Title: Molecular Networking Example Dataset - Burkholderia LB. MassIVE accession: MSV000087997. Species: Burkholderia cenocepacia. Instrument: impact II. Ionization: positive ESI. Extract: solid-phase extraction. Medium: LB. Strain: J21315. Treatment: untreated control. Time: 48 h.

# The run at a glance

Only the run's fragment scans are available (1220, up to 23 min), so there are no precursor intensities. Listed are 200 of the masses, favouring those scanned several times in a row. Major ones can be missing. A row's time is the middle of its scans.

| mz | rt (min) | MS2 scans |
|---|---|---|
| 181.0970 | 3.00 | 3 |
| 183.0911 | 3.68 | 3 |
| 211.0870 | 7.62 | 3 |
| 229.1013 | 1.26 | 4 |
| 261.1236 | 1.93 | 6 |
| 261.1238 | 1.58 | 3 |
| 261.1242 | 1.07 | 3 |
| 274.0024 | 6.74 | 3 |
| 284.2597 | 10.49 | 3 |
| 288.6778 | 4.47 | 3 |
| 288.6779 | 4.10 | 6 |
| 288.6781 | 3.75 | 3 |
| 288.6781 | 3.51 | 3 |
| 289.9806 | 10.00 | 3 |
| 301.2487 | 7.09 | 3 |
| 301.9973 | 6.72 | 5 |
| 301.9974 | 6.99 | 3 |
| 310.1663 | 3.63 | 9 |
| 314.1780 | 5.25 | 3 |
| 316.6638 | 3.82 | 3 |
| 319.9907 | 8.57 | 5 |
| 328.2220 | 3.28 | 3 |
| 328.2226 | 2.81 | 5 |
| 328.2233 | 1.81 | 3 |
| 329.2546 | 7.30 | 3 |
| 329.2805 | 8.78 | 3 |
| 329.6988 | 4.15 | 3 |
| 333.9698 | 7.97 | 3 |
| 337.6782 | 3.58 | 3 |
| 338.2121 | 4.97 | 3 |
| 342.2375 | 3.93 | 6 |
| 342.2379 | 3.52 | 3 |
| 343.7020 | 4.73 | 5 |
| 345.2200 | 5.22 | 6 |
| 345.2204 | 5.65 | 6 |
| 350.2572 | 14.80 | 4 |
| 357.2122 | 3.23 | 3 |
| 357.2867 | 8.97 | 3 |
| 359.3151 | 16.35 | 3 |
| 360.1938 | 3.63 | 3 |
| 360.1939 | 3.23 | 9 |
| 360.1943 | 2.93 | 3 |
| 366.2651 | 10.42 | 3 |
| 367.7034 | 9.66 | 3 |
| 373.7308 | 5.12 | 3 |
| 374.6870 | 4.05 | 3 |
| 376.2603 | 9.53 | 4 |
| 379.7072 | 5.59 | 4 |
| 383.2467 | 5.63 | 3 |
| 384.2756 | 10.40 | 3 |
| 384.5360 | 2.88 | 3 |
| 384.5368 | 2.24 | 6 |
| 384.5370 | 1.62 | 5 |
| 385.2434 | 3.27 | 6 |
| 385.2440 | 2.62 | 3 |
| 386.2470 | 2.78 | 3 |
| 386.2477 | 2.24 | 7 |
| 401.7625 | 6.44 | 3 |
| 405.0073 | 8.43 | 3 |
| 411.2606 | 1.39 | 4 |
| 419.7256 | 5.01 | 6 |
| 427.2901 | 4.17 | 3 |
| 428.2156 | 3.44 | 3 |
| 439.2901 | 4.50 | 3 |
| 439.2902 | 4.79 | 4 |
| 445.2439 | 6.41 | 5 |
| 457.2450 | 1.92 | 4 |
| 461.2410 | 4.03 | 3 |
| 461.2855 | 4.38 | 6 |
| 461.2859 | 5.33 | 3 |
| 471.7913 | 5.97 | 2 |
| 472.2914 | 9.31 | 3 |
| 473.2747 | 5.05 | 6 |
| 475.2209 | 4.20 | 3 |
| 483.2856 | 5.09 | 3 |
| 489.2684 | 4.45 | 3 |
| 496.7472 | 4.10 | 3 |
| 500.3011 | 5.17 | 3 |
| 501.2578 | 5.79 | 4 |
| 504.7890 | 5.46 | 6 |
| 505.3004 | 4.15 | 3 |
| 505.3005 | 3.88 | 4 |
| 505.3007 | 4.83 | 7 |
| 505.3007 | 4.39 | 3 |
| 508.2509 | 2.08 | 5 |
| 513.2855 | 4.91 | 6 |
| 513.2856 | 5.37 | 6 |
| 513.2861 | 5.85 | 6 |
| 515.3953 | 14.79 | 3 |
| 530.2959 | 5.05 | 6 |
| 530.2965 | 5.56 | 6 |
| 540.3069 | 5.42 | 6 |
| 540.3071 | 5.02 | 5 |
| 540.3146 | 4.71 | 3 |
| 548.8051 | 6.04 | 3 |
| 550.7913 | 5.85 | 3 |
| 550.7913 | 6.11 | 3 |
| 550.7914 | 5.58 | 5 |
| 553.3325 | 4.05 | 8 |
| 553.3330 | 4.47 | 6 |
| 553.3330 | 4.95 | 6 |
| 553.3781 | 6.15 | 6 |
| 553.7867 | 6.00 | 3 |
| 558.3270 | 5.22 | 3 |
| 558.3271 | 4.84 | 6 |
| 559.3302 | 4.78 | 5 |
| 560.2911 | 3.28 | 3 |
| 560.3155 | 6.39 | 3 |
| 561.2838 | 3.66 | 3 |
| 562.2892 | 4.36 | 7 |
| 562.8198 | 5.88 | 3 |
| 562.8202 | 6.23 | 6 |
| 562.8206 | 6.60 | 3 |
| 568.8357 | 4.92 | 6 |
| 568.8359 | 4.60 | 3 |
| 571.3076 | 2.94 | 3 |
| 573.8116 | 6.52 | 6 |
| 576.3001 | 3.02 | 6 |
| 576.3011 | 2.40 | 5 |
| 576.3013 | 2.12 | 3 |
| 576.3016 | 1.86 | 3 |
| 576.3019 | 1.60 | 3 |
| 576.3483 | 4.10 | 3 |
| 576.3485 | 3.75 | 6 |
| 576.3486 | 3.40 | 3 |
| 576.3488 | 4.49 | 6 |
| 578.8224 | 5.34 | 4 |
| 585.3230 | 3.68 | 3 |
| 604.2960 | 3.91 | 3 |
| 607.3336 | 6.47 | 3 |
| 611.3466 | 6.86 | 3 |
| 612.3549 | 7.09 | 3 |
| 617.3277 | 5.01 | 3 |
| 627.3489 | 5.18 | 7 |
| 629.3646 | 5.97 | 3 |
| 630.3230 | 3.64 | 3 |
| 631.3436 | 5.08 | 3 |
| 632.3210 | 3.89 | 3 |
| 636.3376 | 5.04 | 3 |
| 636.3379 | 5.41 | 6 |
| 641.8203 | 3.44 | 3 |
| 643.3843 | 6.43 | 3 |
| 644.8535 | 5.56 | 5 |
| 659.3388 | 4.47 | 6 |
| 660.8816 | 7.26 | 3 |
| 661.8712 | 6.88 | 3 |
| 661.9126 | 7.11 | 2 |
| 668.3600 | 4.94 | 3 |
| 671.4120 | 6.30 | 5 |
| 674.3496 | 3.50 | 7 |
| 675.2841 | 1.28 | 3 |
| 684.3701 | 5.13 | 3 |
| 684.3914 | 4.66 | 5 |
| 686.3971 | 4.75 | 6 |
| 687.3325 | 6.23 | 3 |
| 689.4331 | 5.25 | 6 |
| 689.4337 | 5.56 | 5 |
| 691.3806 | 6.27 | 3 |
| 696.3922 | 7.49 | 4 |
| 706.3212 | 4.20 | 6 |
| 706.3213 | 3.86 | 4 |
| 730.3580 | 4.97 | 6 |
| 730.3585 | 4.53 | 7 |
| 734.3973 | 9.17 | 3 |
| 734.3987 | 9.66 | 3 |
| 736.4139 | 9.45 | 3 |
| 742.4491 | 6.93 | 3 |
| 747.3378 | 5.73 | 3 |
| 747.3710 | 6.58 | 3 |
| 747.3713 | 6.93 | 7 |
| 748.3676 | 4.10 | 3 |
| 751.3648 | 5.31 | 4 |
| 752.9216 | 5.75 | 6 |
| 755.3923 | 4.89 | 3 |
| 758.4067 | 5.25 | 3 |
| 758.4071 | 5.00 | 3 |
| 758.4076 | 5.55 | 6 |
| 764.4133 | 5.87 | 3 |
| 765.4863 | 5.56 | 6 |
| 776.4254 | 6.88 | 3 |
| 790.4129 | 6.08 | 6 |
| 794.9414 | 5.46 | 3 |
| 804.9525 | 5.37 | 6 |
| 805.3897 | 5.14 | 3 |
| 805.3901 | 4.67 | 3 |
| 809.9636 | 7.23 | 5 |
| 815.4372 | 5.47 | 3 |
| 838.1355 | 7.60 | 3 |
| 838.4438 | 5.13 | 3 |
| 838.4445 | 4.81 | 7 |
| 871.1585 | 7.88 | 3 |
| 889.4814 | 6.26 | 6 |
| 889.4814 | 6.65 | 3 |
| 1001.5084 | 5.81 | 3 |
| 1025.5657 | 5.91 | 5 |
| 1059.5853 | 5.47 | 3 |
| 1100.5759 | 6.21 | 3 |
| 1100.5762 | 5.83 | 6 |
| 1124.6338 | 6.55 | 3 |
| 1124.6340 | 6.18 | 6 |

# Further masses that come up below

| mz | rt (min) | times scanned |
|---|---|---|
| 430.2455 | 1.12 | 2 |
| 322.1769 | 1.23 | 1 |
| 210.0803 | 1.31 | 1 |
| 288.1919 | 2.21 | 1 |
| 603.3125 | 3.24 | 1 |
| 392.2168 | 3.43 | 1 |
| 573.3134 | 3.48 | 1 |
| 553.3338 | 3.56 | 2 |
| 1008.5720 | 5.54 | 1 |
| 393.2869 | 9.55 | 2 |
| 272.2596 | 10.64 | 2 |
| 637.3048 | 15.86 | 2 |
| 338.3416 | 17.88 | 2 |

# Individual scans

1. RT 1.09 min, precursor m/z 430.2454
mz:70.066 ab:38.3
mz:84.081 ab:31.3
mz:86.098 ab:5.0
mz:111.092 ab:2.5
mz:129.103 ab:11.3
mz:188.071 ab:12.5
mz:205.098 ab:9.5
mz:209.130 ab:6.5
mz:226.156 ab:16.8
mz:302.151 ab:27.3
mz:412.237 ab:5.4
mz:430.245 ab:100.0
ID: Neutral losses: H2O to 412.237. [M+H]+ of C22H31N5O4; probably NCCCCC(N)C(=O)N1CCCC1C(=O)NC(Cc1c[nH]c2ccccc12)C(=O)O or a near isomer. Confidence 0.75. Class: Carboxylic acids and derivatives.

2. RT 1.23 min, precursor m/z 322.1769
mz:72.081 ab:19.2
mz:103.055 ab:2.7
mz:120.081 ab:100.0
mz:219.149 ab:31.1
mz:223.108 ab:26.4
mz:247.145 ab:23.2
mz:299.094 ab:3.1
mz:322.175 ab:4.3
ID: Neutral losses: C2H5NO2 to 247.145. [M+H]+ of C16H23N3O4; probably Val-Phe-Gly, CC(C)C(N)C(=O)NC(Cc1ccccc1)C(=O)NCC(=O)O or a near isomer. Confidence 0.77. Class: Polypeptides.

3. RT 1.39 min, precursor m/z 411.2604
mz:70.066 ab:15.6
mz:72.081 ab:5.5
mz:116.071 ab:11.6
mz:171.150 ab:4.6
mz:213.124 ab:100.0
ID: [M+H]+ of C20H34N4O5; probably CC(C)C(N)C(=O)NC(C(=O)N1CCCC1C(=O)N1CCCC1C(=O)O)C(C)C or a near isomer. Confidence 0.76. Class: Polypeptides.

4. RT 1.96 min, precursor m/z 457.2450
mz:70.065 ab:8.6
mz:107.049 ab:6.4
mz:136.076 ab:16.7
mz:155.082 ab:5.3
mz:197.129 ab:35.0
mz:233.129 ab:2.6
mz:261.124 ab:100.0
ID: [M+H]+ of C24H32N4O5; a weak lead is Mabetailiamide, CC(C)C1NC(=O)C2CCCN2C(=O)C(Cc2ccc(O)cc2)NC(=O)C2CCCN2C1=O or something close to it. Confidence 0.60. Class: Carboxylic acids and derivatives.

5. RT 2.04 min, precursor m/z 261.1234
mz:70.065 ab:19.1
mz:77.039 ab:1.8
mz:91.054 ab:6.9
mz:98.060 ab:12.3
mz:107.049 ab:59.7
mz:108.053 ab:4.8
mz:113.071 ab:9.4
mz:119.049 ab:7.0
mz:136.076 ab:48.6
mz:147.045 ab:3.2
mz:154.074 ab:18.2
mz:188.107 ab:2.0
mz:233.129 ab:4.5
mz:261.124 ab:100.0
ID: Neutral formula C14H16N2O3 ([M+H]+); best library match cyclo(tyrosyl-prolyl), SMILES O=C1C(Cc2ccc(O)cc2)N=C(O)C2CCCN12. Belongs to Organic acids and derivatives > Carboxylic acids and derivatives.

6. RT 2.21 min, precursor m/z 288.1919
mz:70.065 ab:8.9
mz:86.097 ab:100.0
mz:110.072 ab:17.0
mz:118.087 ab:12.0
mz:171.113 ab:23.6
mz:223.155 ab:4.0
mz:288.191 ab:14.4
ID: [M+H]+ of C13H25N3O4; a weak lead is Ile-Gly-Val, CCC(C)C(N)C(=O)NCC(=O)NC(C(=O)O)C(C)C or something close to it. Confidence 0.53. Class: Polypeptides.

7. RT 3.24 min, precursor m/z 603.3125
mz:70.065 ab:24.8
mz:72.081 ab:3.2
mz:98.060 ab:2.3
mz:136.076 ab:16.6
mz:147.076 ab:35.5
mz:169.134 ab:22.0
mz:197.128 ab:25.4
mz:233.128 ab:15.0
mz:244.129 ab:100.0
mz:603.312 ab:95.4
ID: [M+H]+ of C29H42N6O8; probably CC(C)C(N)C(=O)N1CCCC1C(=O)NC(Cc1ccc(O)cc1)C(=O)N1CCCC1C(=O)NC(CCC(N)=O)C(=O)O or a near isomer. Confidence 0.78. Class: Polypeptides.

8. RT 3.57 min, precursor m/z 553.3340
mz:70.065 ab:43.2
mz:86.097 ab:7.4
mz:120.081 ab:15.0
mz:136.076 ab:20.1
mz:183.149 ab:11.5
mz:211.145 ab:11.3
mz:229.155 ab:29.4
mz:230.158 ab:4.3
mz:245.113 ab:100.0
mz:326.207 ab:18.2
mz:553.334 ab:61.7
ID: [M+H]+ of C26H44N6O7; a weak lead is CCC(C)C(NC(=O)C(N)CC(N)=O)C(=O)N1CCCC1C(=O)N1CCCC1C(=O)NC(CC(C)C)C(=O)O or something close to it. Confidence 0.52. Class: Polypeptides.
Chance of each structure for C26H44N6O7 [M+H]+:
CCC(C)C(NC(=O)C(N)CC(N)=O)C(=O)N1CCCC1C(=O)N1CCCC1C(=O)NC(CC(C)C)C(=O)O (12%)
CCC(C)C(NC(=O)C1CCCN1C(=O)C1CCCN1C(=O)C(NC(=O)C(N)CC(N)=O)C(C)CC)C(=O)O (in silico) (5%)
none of these (83%)

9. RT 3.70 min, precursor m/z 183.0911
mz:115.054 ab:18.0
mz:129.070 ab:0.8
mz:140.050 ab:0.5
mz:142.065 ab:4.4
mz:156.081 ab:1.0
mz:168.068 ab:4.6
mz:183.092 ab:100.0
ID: [M+H]+ of C12H10N2: Harman, Cc1nccc2c1[nH]c1ccccc12. Confidence 0.93. Class: Harmala alkaloids.
Chance of each structure for C12H10N2 [M+H]+:
Harman, Cc1nccc2c1[nH]c1ccccc12 (93%)
none of these (7%)

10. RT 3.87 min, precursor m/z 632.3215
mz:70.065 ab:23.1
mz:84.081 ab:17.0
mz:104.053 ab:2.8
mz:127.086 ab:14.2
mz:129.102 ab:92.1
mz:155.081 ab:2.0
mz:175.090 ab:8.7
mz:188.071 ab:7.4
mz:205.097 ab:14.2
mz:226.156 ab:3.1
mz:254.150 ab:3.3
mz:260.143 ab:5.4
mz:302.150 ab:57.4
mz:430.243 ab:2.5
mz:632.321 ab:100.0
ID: [M+H]+ of C30H45N7O6S; probably CSCCC(NC(=O)C(C)N)C(=O)NC(CCCCN)C(=O)N1CCCC1C(=O)NC(Cc1c[nH]c2ccccc12)C(=O)O or a near isomer. Confidence 0.71. Class: Polypeptides.

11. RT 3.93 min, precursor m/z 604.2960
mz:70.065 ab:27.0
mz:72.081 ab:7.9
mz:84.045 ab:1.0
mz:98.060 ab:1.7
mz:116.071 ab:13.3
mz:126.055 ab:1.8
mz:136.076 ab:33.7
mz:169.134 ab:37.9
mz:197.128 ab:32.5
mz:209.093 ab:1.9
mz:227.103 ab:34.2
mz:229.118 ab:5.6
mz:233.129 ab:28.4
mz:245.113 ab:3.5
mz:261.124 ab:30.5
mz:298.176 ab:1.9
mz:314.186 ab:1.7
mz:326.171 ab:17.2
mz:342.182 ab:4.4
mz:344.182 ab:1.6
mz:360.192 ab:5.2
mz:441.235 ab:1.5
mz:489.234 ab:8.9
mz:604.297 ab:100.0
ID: [M+H]+ of C29H41N5O9; probably beta-casochemotide-1, CC(C)C(NC(=O)C1CCCN1C(=O)C(N)Cc1ccc(O)cc1)C(=O)NC(CCC(=O)O)C(=O)N1CCCC1C(=O)O or a near isomer. Confidence 0.78. Class: Polypeptides.

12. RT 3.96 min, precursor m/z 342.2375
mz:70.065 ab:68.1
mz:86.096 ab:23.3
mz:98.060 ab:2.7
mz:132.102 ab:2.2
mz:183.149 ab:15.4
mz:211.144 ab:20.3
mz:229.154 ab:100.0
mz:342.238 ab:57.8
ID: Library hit: diprotin A; C17H31N3O4; [M+H]+; CCC(C)C(N)C(=O)N1CCCC1C(=O)NC(C(=O)O)C(C)CC. A positional isomer or stereoisomer could give the same spectrum. (Organic acids and derivatives > Carboxylic acids and derivatives)

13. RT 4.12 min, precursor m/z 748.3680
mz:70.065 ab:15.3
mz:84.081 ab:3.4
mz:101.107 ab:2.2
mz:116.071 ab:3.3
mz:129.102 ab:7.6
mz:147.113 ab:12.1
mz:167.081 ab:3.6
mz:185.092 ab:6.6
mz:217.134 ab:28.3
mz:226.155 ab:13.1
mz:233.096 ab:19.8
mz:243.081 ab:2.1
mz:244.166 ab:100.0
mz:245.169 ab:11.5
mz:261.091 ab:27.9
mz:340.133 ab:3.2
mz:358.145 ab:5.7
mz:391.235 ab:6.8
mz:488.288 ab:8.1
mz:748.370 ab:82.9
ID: [M+H]+ of C35H53N7O9S; probably CSCCC(NC(=O)C(N)CCC(=O)O)C(=O)N1CCCC1C(=O)NC(Cc1ccccc1)C(=O)N1CCCC1C(=O)NC(CCCCN)C(=O)O or a near isomer. Confidence 0.76. Class: Polypeptides.

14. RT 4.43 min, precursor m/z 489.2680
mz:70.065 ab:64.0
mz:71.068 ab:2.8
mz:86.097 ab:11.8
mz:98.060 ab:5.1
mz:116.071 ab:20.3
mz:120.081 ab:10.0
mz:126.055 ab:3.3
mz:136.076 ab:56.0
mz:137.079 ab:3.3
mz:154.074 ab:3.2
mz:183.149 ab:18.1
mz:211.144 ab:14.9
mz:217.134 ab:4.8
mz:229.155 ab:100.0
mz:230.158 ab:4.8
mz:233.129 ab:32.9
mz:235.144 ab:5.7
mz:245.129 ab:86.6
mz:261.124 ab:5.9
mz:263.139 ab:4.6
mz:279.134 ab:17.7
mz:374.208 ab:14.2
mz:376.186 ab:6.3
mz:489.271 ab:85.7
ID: [M+H]+ of C25H36N4O6; a weak lead is CC(C)CC(N)C(=O)N1CCCC1C(=O)NC(Cc1ccc(O)cc1)C(=O)N1CCCC1C(=O)O or something close to it. Confidence 0.52. Class: Polypeptides.
Chance of each structure for C25H36N4O6 [M+H]+:
CC(C)CC(N)C(=O)N1CCCC1C(=O)NC(Cc1ccc(O)cc1)C(=O)N1CCCC1C(=O)O (11%)
none of these (89%)

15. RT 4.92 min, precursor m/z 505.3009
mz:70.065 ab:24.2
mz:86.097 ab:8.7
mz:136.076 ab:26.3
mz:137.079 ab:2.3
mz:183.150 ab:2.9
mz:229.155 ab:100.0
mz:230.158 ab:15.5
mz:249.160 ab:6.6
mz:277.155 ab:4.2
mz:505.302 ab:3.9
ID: [M+H]+ of C26H40N4O6; a weak lead is CCC(C)C(NC(=O)C1CCCN1C(=O)C(NC(=O)C(N)Cc1ccc(O)cc1)C(C)CC)C(=O)O or something close to it. Confidence 0.53.

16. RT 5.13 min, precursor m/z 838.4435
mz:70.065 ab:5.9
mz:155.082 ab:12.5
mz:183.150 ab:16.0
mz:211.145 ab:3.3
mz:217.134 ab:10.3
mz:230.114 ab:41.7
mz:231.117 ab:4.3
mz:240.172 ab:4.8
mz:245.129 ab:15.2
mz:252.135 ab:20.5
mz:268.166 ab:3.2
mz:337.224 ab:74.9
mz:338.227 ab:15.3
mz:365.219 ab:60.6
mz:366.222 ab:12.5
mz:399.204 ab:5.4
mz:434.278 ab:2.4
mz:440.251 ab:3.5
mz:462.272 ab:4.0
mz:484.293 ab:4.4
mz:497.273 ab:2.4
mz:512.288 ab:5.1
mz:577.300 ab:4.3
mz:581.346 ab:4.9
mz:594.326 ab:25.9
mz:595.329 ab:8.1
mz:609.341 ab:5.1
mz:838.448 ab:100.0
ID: [M+H]+ of C41H59N9O10; a weak lead is CCC(C)C(NC(=O)C1CCCN1C(=O)CNC(=O)C1CCCN1C(=O)C(Cc1ccccc1)NC(=O)C1CCCN1)C(=O)N1CCCC1C(=O)NC(CC(N)=O)C(=O)O or something close to it. Confidence 0.51. Class: Peptidomimetics.

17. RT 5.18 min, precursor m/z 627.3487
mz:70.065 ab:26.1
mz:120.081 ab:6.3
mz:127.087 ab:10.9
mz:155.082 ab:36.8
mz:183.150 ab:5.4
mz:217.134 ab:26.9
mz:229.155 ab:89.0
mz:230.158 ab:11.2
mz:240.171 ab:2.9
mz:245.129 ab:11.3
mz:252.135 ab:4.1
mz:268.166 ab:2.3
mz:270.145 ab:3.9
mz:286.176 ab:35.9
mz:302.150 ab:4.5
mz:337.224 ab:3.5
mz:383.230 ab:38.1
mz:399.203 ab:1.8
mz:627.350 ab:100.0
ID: [M+H]+ of C32H46N6O7; probably Isoleucine, L-prolyl-phenylalanyl-prolylglycyl-prolyl-, CCC(C)C(NC(=O)C1CCCN1C(=O)CNC(=O)C1CCCN1C(=O)C(Cc1ccccc1)NC(=O)C1CCCN1)C(=O)O or a near isomer. Confidence 0.71. Class: Polypeptides.

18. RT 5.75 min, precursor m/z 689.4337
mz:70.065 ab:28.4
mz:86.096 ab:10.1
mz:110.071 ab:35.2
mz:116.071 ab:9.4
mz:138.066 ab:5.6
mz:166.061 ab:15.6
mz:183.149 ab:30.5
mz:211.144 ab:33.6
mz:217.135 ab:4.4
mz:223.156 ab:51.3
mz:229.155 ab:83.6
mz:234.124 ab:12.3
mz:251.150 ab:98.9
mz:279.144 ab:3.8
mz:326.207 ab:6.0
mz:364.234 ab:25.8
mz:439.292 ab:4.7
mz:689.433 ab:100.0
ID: [M+H]+ of C34H56N8O7; a weak lead is CC(C)CC(N)C(=O)NC(Cc1cnc[nH]1)C(=O)NC(CC(C)C)C(=O)N1CCCC1C(=O)NC(CC(C)C)C(=O)N1CCCC1C(=O)O or something close to it. Confidence 0.64. Class: Polypeptides.

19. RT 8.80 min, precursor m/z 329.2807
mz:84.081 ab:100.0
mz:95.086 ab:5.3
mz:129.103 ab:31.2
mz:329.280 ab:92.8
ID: [M+H]+ of C18H36N2O3; probably Lys-C12:0, CCCCCCCCCCCC(=O)NC(CCCCN)C(=O)O or a near isomer. Confidence 0.86. Class: Carboxylic acids and derivatives.
Chance of each structure for C18H36N2O3 [M+H]+:
Lys-C12:0, CCCCCCCCCCCC(=O)NC(CCCCN)C(=O)O (22%)
Lauroyl Lysine, CCCCCCCCCCCC(=O)NCCCCC(N)C(=O)O (4%)
none of these (74%)

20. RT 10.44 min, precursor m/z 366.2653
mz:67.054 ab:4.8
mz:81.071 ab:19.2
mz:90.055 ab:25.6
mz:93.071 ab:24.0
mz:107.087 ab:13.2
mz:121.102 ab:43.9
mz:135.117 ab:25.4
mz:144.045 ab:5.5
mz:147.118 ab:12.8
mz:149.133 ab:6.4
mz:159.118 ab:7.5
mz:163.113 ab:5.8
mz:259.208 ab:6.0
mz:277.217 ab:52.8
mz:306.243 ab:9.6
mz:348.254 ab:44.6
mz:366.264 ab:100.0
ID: Neutral losses: H2O to 348.254, C2H4O2 to 306.243. A weak lead: FA 18:3;O amide of alanine, C21H35NO4, [M+H]+. Confidence 0.59.

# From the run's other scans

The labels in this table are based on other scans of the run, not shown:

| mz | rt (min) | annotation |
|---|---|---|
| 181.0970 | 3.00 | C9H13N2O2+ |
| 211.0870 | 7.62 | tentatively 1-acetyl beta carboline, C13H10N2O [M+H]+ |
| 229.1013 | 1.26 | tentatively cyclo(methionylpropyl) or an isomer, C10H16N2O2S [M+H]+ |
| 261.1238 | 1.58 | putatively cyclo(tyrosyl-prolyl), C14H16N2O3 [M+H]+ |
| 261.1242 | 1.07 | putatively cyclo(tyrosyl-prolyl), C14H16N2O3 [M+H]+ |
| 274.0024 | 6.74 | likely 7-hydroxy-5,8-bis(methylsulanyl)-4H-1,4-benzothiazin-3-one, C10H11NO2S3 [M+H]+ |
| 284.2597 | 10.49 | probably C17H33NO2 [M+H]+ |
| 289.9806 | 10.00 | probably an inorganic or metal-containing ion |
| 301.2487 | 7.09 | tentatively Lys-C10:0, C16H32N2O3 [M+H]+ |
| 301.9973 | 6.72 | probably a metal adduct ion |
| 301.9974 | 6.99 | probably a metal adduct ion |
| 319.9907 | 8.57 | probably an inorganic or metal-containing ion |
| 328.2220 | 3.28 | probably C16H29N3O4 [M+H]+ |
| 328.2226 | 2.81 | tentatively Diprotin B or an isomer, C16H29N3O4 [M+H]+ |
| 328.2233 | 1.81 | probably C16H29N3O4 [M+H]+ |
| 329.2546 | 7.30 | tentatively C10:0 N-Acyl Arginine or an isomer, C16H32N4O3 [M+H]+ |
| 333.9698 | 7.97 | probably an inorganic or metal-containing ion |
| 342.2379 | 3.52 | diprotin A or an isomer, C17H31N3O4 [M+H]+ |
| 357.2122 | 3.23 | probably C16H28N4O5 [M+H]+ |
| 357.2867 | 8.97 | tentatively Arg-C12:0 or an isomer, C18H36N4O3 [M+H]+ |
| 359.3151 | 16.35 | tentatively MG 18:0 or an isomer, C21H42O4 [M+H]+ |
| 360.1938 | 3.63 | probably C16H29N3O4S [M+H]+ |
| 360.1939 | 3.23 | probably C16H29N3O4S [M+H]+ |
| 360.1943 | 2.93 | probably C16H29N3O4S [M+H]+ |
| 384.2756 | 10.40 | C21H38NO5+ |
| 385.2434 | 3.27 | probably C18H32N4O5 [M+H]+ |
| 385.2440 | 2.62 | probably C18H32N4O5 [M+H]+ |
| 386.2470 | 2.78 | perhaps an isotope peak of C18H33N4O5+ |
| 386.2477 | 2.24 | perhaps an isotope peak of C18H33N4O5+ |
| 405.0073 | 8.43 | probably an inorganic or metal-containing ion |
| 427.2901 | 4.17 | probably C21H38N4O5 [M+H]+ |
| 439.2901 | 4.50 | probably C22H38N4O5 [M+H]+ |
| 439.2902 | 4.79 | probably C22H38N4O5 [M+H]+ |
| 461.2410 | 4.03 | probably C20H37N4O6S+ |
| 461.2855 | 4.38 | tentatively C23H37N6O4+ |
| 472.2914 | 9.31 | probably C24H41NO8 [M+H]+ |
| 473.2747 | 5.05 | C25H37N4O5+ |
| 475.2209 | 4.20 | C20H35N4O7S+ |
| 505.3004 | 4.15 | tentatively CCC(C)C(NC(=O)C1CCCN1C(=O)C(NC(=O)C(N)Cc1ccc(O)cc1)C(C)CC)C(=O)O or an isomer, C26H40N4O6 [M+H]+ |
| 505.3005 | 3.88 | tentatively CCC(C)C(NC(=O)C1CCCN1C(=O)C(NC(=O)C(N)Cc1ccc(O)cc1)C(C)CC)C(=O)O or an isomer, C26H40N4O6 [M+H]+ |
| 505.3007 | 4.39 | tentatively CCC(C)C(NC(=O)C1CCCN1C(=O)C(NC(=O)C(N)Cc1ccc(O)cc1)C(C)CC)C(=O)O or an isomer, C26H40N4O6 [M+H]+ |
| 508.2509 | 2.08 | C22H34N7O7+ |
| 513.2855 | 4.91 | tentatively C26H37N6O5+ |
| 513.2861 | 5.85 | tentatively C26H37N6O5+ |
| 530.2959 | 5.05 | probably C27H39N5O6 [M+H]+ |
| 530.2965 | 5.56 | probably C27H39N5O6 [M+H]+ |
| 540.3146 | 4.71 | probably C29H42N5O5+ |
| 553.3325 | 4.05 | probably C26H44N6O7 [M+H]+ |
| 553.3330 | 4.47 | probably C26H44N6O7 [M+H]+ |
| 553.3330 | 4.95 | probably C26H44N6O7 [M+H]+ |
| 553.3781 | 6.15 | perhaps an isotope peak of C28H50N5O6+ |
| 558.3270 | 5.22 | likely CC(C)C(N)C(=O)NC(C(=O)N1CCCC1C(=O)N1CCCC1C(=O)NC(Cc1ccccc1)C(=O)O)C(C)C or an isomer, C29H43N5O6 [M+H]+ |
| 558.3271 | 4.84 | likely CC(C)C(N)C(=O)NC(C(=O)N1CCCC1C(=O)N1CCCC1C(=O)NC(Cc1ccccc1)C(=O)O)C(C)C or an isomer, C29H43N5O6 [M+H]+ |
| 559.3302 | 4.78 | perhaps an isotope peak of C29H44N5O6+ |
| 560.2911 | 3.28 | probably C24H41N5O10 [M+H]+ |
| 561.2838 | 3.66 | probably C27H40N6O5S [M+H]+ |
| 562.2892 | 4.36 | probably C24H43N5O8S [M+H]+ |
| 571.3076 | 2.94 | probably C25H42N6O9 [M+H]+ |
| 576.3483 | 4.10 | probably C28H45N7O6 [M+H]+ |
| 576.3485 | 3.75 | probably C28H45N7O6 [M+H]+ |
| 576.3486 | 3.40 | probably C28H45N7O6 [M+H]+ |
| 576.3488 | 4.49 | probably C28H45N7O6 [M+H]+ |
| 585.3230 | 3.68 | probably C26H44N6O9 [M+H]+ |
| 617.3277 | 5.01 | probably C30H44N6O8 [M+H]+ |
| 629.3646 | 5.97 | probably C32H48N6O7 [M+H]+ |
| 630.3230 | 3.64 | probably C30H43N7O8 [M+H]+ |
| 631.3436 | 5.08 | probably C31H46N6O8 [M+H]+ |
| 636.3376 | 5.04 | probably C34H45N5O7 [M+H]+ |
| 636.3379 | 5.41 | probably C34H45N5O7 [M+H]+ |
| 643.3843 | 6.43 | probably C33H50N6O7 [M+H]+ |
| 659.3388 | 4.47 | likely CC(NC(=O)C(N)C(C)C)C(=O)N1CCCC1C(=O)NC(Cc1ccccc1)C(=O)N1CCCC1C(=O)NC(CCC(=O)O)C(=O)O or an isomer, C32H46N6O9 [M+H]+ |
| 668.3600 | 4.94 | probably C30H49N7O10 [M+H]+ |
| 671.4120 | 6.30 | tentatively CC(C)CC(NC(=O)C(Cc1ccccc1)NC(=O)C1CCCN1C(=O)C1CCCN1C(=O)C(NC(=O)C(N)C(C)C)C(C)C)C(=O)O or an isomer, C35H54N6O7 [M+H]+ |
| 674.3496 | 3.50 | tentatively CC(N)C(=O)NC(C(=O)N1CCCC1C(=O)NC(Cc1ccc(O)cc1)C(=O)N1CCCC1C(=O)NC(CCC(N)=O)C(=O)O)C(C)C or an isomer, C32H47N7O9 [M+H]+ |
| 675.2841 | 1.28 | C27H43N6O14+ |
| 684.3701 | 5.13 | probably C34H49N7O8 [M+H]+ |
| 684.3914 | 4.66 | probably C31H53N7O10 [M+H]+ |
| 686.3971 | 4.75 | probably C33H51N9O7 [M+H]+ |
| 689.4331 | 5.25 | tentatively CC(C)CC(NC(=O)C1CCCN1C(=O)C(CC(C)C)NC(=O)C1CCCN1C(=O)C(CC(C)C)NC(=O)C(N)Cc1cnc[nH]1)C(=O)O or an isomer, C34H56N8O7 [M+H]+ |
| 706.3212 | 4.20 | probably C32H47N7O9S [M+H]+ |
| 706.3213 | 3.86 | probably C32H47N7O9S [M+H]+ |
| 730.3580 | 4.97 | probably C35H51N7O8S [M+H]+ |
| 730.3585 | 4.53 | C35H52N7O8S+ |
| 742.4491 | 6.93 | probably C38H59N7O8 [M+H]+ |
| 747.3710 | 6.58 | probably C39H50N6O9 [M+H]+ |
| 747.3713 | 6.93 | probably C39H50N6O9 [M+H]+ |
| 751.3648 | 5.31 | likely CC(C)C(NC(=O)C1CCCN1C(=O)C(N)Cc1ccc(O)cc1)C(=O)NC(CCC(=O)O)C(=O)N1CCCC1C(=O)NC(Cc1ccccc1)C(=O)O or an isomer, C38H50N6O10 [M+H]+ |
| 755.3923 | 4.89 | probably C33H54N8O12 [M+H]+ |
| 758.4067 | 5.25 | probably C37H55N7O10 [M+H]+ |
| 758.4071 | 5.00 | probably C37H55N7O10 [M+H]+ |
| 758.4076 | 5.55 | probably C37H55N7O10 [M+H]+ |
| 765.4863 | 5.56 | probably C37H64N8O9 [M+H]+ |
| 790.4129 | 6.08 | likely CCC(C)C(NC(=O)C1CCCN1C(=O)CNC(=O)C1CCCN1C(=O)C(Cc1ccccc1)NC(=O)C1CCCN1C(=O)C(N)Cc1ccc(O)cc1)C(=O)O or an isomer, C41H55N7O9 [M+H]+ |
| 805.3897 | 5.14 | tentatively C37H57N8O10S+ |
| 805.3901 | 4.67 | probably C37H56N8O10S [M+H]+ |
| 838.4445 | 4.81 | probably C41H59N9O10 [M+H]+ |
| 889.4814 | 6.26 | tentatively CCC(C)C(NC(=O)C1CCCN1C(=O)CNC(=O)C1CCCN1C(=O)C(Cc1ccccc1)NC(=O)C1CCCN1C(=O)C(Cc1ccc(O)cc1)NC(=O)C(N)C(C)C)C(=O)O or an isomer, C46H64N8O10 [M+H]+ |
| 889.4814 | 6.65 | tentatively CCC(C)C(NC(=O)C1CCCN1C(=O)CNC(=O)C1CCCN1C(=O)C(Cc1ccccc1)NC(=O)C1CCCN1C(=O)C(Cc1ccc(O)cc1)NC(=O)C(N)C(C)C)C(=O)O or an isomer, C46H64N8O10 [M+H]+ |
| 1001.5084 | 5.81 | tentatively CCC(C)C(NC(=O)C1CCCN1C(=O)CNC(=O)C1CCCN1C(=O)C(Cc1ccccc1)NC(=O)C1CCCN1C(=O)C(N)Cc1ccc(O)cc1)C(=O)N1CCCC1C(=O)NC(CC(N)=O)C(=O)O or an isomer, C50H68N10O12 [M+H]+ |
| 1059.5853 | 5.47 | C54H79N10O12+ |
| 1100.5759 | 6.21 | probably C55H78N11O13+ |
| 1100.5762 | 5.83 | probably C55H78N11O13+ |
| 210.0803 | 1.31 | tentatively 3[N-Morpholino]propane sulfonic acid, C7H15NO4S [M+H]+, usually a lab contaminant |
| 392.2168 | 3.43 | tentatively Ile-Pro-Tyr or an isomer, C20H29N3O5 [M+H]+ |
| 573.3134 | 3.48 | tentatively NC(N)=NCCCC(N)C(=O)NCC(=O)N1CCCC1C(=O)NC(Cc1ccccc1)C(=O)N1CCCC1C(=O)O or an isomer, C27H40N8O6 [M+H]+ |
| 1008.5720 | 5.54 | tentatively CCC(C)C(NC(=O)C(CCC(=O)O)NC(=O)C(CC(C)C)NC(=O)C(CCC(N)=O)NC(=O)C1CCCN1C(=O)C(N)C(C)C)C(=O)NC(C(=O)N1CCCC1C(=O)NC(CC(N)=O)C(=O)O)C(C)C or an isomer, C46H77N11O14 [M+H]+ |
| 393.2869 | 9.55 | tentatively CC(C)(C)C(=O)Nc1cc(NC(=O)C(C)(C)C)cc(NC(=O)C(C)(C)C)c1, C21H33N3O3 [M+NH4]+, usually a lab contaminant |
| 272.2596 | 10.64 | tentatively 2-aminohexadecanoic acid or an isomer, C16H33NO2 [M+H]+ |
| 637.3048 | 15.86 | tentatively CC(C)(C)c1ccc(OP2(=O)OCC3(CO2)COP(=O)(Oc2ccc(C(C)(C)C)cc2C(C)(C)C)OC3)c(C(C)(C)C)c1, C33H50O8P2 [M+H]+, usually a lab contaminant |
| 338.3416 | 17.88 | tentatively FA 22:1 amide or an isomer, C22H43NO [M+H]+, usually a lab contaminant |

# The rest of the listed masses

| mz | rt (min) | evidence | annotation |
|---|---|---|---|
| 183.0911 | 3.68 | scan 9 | Harman, C12H10N2 [M+H]+ |
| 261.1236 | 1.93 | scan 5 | putatively cyclo(tyrosyl-prolyl), C14H16N2O3 [M+H]+ |
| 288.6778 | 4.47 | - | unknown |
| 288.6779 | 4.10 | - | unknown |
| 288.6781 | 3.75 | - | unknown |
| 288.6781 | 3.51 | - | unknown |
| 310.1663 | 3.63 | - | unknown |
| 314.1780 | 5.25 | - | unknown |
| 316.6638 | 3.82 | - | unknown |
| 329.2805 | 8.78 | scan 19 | likely Lys-C12:0 or an isomer, C18H36N2O3 [M+H]+ |
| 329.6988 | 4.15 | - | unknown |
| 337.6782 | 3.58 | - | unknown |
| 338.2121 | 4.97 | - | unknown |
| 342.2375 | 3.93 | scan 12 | putatively diprotin A or an isomer, C17H31N3O4 [M+H]+ |
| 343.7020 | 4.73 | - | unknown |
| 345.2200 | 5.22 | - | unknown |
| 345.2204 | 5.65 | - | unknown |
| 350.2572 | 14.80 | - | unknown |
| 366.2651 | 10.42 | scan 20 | tentatively FA 18:3;O amide of alanine, C21H35NO4 [M+H]+ |
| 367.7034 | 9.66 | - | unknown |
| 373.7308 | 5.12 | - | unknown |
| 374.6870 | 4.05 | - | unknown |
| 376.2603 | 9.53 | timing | probably [M+H]+ of the molecule that gives 393.2869 (C21H33N3O3), usually a lab contaminant |
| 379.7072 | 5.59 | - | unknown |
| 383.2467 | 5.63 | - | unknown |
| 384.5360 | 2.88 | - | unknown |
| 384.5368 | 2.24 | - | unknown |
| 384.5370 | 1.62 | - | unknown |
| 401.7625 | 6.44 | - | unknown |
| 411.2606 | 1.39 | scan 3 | likely CC(C)C(N)C(=O)NC(C(=O)N1CCCC1C(=O)N1CCCC1C(=O)O)C(C)C or an isomer, C20H34N4O5 [M+H]+ |
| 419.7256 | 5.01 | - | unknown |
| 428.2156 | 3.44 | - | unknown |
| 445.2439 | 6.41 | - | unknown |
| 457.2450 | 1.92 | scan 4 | tentatively Mabetailiamide or an isomer, C24H32N4O5 [M+H]+ |
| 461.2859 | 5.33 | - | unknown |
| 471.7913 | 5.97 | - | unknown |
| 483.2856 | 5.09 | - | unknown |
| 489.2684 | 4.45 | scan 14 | tentatively CC(C)CC(N)C(=O)N1CCCC1C(=O)NC(Cc1ccc(O)cc1)C(=O)N1CCCC1C(=O)O or an isomer, C25H36N4O6 [M+H]+ |
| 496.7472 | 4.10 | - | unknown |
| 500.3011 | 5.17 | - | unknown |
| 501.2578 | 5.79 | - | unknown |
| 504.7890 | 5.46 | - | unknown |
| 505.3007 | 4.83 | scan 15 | tentatively CCC(C)C(NC(=O)C1CCCN1C(=O)C(NC(=O)C(N)Cc1ccc(O)cc1)C(C)CC)C(=O)O or an isomer, C26H40N4O6 [M+H]+ |
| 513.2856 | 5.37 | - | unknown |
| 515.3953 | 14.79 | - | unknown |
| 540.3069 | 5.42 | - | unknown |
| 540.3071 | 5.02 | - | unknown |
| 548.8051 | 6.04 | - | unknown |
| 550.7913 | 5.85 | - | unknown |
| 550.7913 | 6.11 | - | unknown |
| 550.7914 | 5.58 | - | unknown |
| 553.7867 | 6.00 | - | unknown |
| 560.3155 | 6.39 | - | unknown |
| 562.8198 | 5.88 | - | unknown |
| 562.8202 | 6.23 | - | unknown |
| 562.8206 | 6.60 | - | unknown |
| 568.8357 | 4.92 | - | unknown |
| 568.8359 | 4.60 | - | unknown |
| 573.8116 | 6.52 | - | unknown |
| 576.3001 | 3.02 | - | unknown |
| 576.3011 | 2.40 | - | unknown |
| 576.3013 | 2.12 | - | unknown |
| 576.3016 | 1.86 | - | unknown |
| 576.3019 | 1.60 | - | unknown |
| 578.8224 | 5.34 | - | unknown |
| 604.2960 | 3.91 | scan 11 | likely beta-casochemotide-1 or an isomer, C29H41N5O9 [M+H]+ |
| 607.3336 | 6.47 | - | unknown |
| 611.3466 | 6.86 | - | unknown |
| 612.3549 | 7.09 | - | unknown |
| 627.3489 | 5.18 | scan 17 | likely Isoleucine, L-prolyl-phenylalanyl-prolylglycyl-prolyl- or an isomer, C32H46N6O7 [M+H]+ |
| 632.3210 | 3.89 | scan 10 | likely CSCCC(NC(=O)C(C)N)C(=O)NC(CCCCN)C(=O)N1CCCC1C(=O)NC(Cc1c[nH]c2ccccc12)C(=O)O or an isomer, C30H45N7O6S [M+H]+ |
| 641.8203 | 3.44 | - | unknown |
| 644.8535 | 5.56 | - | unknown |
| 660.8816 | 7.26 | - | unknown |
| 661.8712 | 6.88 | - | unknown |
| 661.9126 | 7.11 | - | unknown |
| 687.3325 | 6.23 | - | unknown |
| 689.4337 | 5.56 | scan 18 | tentatively CC(C)CC(N)C(=O)NC(Cc1cnc[nH]1)C(=O)NC(CC(C)C)C(=O)N1CCCC1C(=O)NC(CC(C)C)C(=O)N1CCCC1C(=O)O or an isomer, C34H56N8O7 [M+H]+ |
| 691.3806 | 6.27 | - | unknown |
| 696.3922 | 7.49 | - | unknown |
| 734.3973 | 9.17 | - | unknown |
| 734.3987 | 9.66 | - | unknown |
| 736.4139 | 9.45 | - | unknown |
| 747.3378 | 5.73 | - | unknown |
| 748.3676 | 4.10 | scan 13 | likely CSCCC(NC(=O)C(N)CCC(=O)O)C(=O)N1CCCC1C(=O)NC(Cc1ccccc1)C(=O)N1CCCC1C(=O)NC(CCCCN)C(=O)O or an isomer, C35H53N7O9S [M+H]+ |
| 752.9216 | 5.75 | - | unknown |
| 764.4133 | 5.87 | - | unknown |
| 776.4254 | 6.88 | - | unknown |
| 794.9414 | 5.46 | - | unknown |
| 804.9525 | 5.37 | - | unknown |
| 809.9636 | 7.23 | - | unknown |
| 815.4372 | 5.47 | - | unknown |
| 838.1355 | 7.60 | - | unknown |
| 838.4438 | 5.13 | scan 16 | tentatively CCC(C)C(NC(=O)C1CCCN1C(=O)CNC(=O)C1CCCN1C(=O)C(Cc1ccccc1)NC(=O)C1CCCN1)C(=O)N1CCCC1C(=O)NC(CC(N)=O)C(=O)O or an isomer, C41H59N9O10 [M+H]+ |
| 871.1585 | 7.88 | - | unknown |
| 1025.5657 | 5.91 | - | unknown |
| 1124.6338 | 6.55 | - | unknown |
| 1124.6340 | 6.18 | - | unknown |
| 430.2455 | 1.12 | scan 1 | likely NCCCCC(N)C(=O)N1CCCC1C(=O)NC(Cc1c[nH]c2ccccc12)C(=O)O or an isomer, C22H31N5O4 [M+H]+ |
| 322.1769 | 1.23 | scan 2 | likely Val-Phe-Gly or an isomer, C16H23N3O4 [M+H]+ |
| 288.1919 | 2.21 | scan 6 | tentatively Ile-Gly-Val or an isomer, C13H25N3O4 [M+H]+ |
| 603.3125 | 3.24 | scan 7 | likely CC(C)C(N)C(=O)N1CCCC1C(=O)NC(Cc1ccc(O)cc1)C(=O)N1CCCC1C(=O)NC(CCC(N)=O)C(=O)O or an isomer, C29H42N6O8 [M+H]+ |
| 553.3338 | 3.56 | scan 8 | tentatively CCC(C)C(NC(=O)C(N)CC(N)=O)C(=O)N1CCCC1C(=O)N1CCCC1C(=O)NC(CC(C)C)C(=O)O or an isomer, C26H44N6O7 [M+H]+ |

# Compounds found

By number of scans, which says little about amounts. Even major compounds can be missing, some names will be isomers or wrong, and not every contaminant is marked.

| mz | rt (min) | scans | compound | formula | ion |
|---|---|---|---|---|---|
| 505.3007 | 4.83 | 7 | tentatively CCC(C)C(NC(=O)C1CCCN1C(=O)C(NC(=O)C(N)Cc1ccc(O)cc1)C(C)CC)C(=O)O or an isomer | C26H40N4O6 | [M+H]+ |
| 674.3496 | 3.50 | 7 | tentatively CC(N)C(=O)NC(C(=O)N1CCCC1C(=O)NC(Cc1ccc(O)cc1)C(=O)N1CCCC1C(=O)NC(CCC(N)=O)C(=O)O)C(C)C or an isomer | C32H47N7O9 | [M+H]+ |
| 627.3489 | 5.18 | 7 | likely Isoleucine, L-prolyl-phenylalanyl-prolylglycyl-prolyl- or an isomer | C32H46N6O7 | [M+H]+ |
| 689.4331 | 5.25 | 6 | tentatively CC(C)CC(NC(=O)C1CCCN1C(=O)C(CC(C)C)NC(=O)C1CCCN1C(=O)C(CC(C)C)NC(=O)C(N)Cc1cnc[nH]1)C(=O)O or an isomer | C34H56N8O7 | [M+H]+ |
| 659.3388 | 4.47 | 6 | likely CC(NC(=O)C(N)C(C)C)C(=O)N1CCCC1C(=O)NC(Cc1ccccc1)C(=O)N1CCCC1C(=O)NC(CCC(=O)O)C(=O)O or an isomer | C32H46N6O9 | [M+H]+ |
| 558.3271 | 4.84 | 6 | likely CC(C)C(N)C(=O)NC(C(=O)N1CCCC1C(=O)N1CCCC1C(=O)NC(Cc1ccccc1)C(=O)O)C(C)C or an isomer | C29H43N5O6 | [M+H]+ |
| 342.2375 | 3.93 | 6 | putatively diprotin A or an isomer | C17H31N3O4 | [M+H]+ |
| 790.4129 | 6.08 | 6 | likely CCC(C)C(NC(=O)C1CCCN1C(=O)CNC(=O)C1CCCN1C(=O)C(Cc1ccccc1)NC(=O)C1CCCN1C(=O)C(N)Cc1ccc(O)cc1)C(=O)O or an isomer | C41H55N7O9 | [M+H]+ |
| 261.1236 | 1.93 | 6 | putatively cyclo(tyrosyl-prolyl) | C14H16N2O3 | [M+H]+ |
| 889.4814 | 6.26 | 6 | tentatively CCC(C)C(NC(=O)C1CCCN1C(=O)CNC(=O)C1CCCN1C(=O)C(Cc1ccccc1)NC(=O)C1CCCN1C(=O)C(Cc1ccc(O)cc1)NC(=O)C(N)C(C)C)C(=O)O or an isomer | C46H64N8O10 | [M+H]+ |
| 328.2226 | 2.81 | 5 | tentatively Diprotin B or an isomer | C16H29N3O4 | [M+H]+ |
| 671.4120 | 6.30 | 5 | tentatively CC(C)CC(NC(=O)C(Cc1ccccc1)NC(=O)C1CCCN1C(=O)C1CCCN1C(=O)C(NC(=O)C(N)C(C)C)C(C)C)C(=O)O or an isomer | C35H54N6O7 | [M+H]+ |
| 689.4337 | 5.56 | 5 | tentatively CC(C)CC(N)C(=O)NC(Cc1cnc[nH]1)C(=O)NC(CC(C)C)C(=O)N1CCCC1C(=O)NC(CC(C)C)C(=O)N1CCCC1C(=O)O or an isomer | C34H56N8O7 | [M+H]+ |
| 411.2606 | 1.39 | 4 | likely CC(C)C(N)C(=O)NC(C(=O)N1CCCC1C(=O)N1CCCC1C(=O)O)C(C)C or an isomer | C20H34N4O5 | [M+H]+ |
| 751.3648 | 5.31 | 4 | likely CC(C)C(NC(=O)C1CCCN1C(=O)C(N)Cc1ccc(O)cc1)C(=O)NC(CCC(=O)O)C(=O)N1CCCC1C(=O)NC(Cc1ccccc1)C(=O)O or an isomer | C38H50N6O10 | [M+H]+ |
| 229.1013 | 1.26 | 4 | tentatively cyclo(methionylpropyl) or an isomer | C10H16N2O2S | [M+H]+ |
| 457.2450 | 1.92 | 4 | tentatively Mabetailiamide or an isomer | C24H32N4O5 | [M+H]+ |
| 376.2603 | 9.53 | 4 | tentatively CC(C)(C)C(=O)Nc1cc(NC(=O)C(C)(C)C)cc(NC(=O)C(C)(C)C)c1, usually a lab contaminant | C21H33N3O3 | probably [M+H]+ |
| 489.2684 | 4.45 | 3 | tentatively CC(C)CC(N)C(=O)N1CCCC1C(=O)NC(Cc1ccc(O)cc1)C(=O)N1CCCC1C(=O)O or an isomer | C25H36N4O6 | [M+H]+ |
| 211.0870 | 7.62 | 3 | tentatively 1-acetyl beta carboline | C13H10N2O | [M+H]+ |
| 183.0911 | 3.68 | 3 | Harman | C12H10N2 | [M+H]+ |
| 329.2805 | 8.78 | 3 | likely Lys-C12:0 or an isomer | C18H36N2O3 | [M+H]+ |
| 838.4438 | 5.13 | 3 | tentatively CCC(C)C(NC(=O)C1CCCN1C(=O)CNC(=O)C1CCCN1C(=O)C(Cc1ccccc1)NC(=O)C1CCCN1)C(=O)N1CCCC1C(=O)NC(CC(N)=O)C(=O)O or an isomer | C41H59N9O10 | [M+H]+ |
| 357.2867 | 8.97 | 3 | tentatively Arg-C12:0 or an isomer | C18H36N4O3 | [M+H]+ |
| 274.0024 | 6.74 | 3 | likely 7-hydroxy-5,8-bis(methylsulanyl)-4H-1,4-benzothiazin-3-one | C10H11NO2S3 | [M+H]+ |
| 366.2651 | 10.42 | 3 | tentatively FA 18:3;O amide of alanine | C21H35NO4 | [M+H]+ |
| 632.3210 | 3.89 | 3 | likely CSCCC(NC(=O)C(C)N)C(=O)NC(CCCCN)C(=O)N1CCCC1C(=O)NC(Cc1c[nH]c2ccccc12)C(=O)O or an isomer | C30H45N7O6S | [M+H]+ |
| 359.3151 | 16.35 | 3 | tentatively MG 18:0 or an isomer | C21H42O4 | [M+H]+ |
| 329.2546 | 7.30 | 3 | tentatively C10:0 N-Acyl Arginine or an isomer | C16H32N4O3 | [M+H]+ |
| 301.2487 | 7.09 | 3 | tentatively Lys-C10:0 | C16H32N2O3 | [M+H]+ |
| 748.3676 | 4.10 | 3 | likely CSCCC(NC(=O)C(N)CCC(=O)O)C(=O)N1CCCC1C(=O)NC(Cc1ccccc1)C(=O)N1CCCC1C(=O)NC(CCCCN)C(=O)O or an isomer | C35H53N7O9S | [M+H]+ |
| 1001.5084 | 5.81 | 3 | tentatively CCC(C)C(NC(=O)C1CCCN1C(=O)CNC(=O)C1CCCN1C(=O)C(Cc1ccccc1)NC(=O)C1CCCN1C(=O)C(N)Cc1ccc(O)cc1)C(=O)N1CCCC1C(=O)NC(CC(N)=O)C(=O)O or an isomer | C50H68N10O12 | [M+H]+ |
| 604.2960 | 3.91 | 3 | likely beta-casochemotide-1 or an isomer | C29H41N5O9 | [M+H]+ |
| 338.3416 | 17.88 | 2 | tentatively FA 22:1 amide or an isomer, usually a lab contaminant | C22H43NO | [M+H]+ |
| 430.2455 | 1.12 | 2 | likely NCCCCC(N)C(=O)N1CCCC1C(=O)NC(Cc1c[nH]c2ccccc12)C(=O)O or an isomer | C22H31N5O4 | [M+H]+ |
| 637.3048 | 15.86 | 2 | tentatively CC(C)(C)c1ccc(OP2(=O)OCC3(CO2)COP(=O)(Oc2ccc(C(C)(C)C)cc2C(C)(C)C)OC3)c(C(C)(C)C)c1, usually a lab contaminant | C33H50O8P2 | [M+H]+ |
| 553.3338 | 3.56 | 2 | tentatively CCC(C)C(NC(=O)C(N)CC(N)=O)C(=O)N1CCCC1C(=O)N1CCCC1C(=O)NC(CC(C)C)C(=O)O or an isomer | C26H44N6O7 | [M+H]+ |
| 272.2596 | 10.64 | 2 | tentatively 2-aminohexadecanoic acid or an isomer | C16H33NO2 | [M+H]+ |
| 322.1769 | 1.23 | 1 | likely Val-Phe-Gly or an isomer | C16H23N3O4 | [M+H]+ |
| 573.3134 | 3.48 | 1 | tentatively NC(N)=NCCCC(N)C(=O)NCC(=O)N1CCCC1C(=O)NC(Cc1ccccc1)C(=O)N1CCCC1C(=O)O or an isomer | C27H40N8O6 | [M+H]+ |
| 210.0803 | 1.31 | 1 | tentatively 3[N-Morpholino]propane sulfonic acid, usually a lab contaminant | C7H15NO4S | [M+H]+ |
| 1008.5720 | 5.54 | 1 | tentatively CCC(C)C(NC(=O)C(CCC(=O)O)NC(=O)C(CC(C)C)NC(=O)C(CCC(N)=O)NC(=O)C1CCCN1C(=O)C(N)C(C)C)C(=O)NC(C(=O)N1CCCC1C(=O)NC(CC(N)=O)C(=O)O)C(C)C or an isomer | C46H77N11O14 | [M+H]+ |
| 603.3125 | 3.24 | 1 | likely CC(C)C(N)C(=O)N1CCCC1C(=O)NC(Cc1ccc(O)cc1)C(=O)N1CCCC1C(=O)NC(CCC(N)=O)C(=O)O or an isomer | C29H42N6O8 | [M+H]+ |
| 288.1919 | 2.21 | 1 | tentatively Ile-Gly-Val or an isomer | C13H25N3O4 | [M+H]+ |
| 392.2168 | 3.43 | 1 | tentatively Ile-Pro-Tyr or an isomer | C20H29N3O5 | [M+H]+ |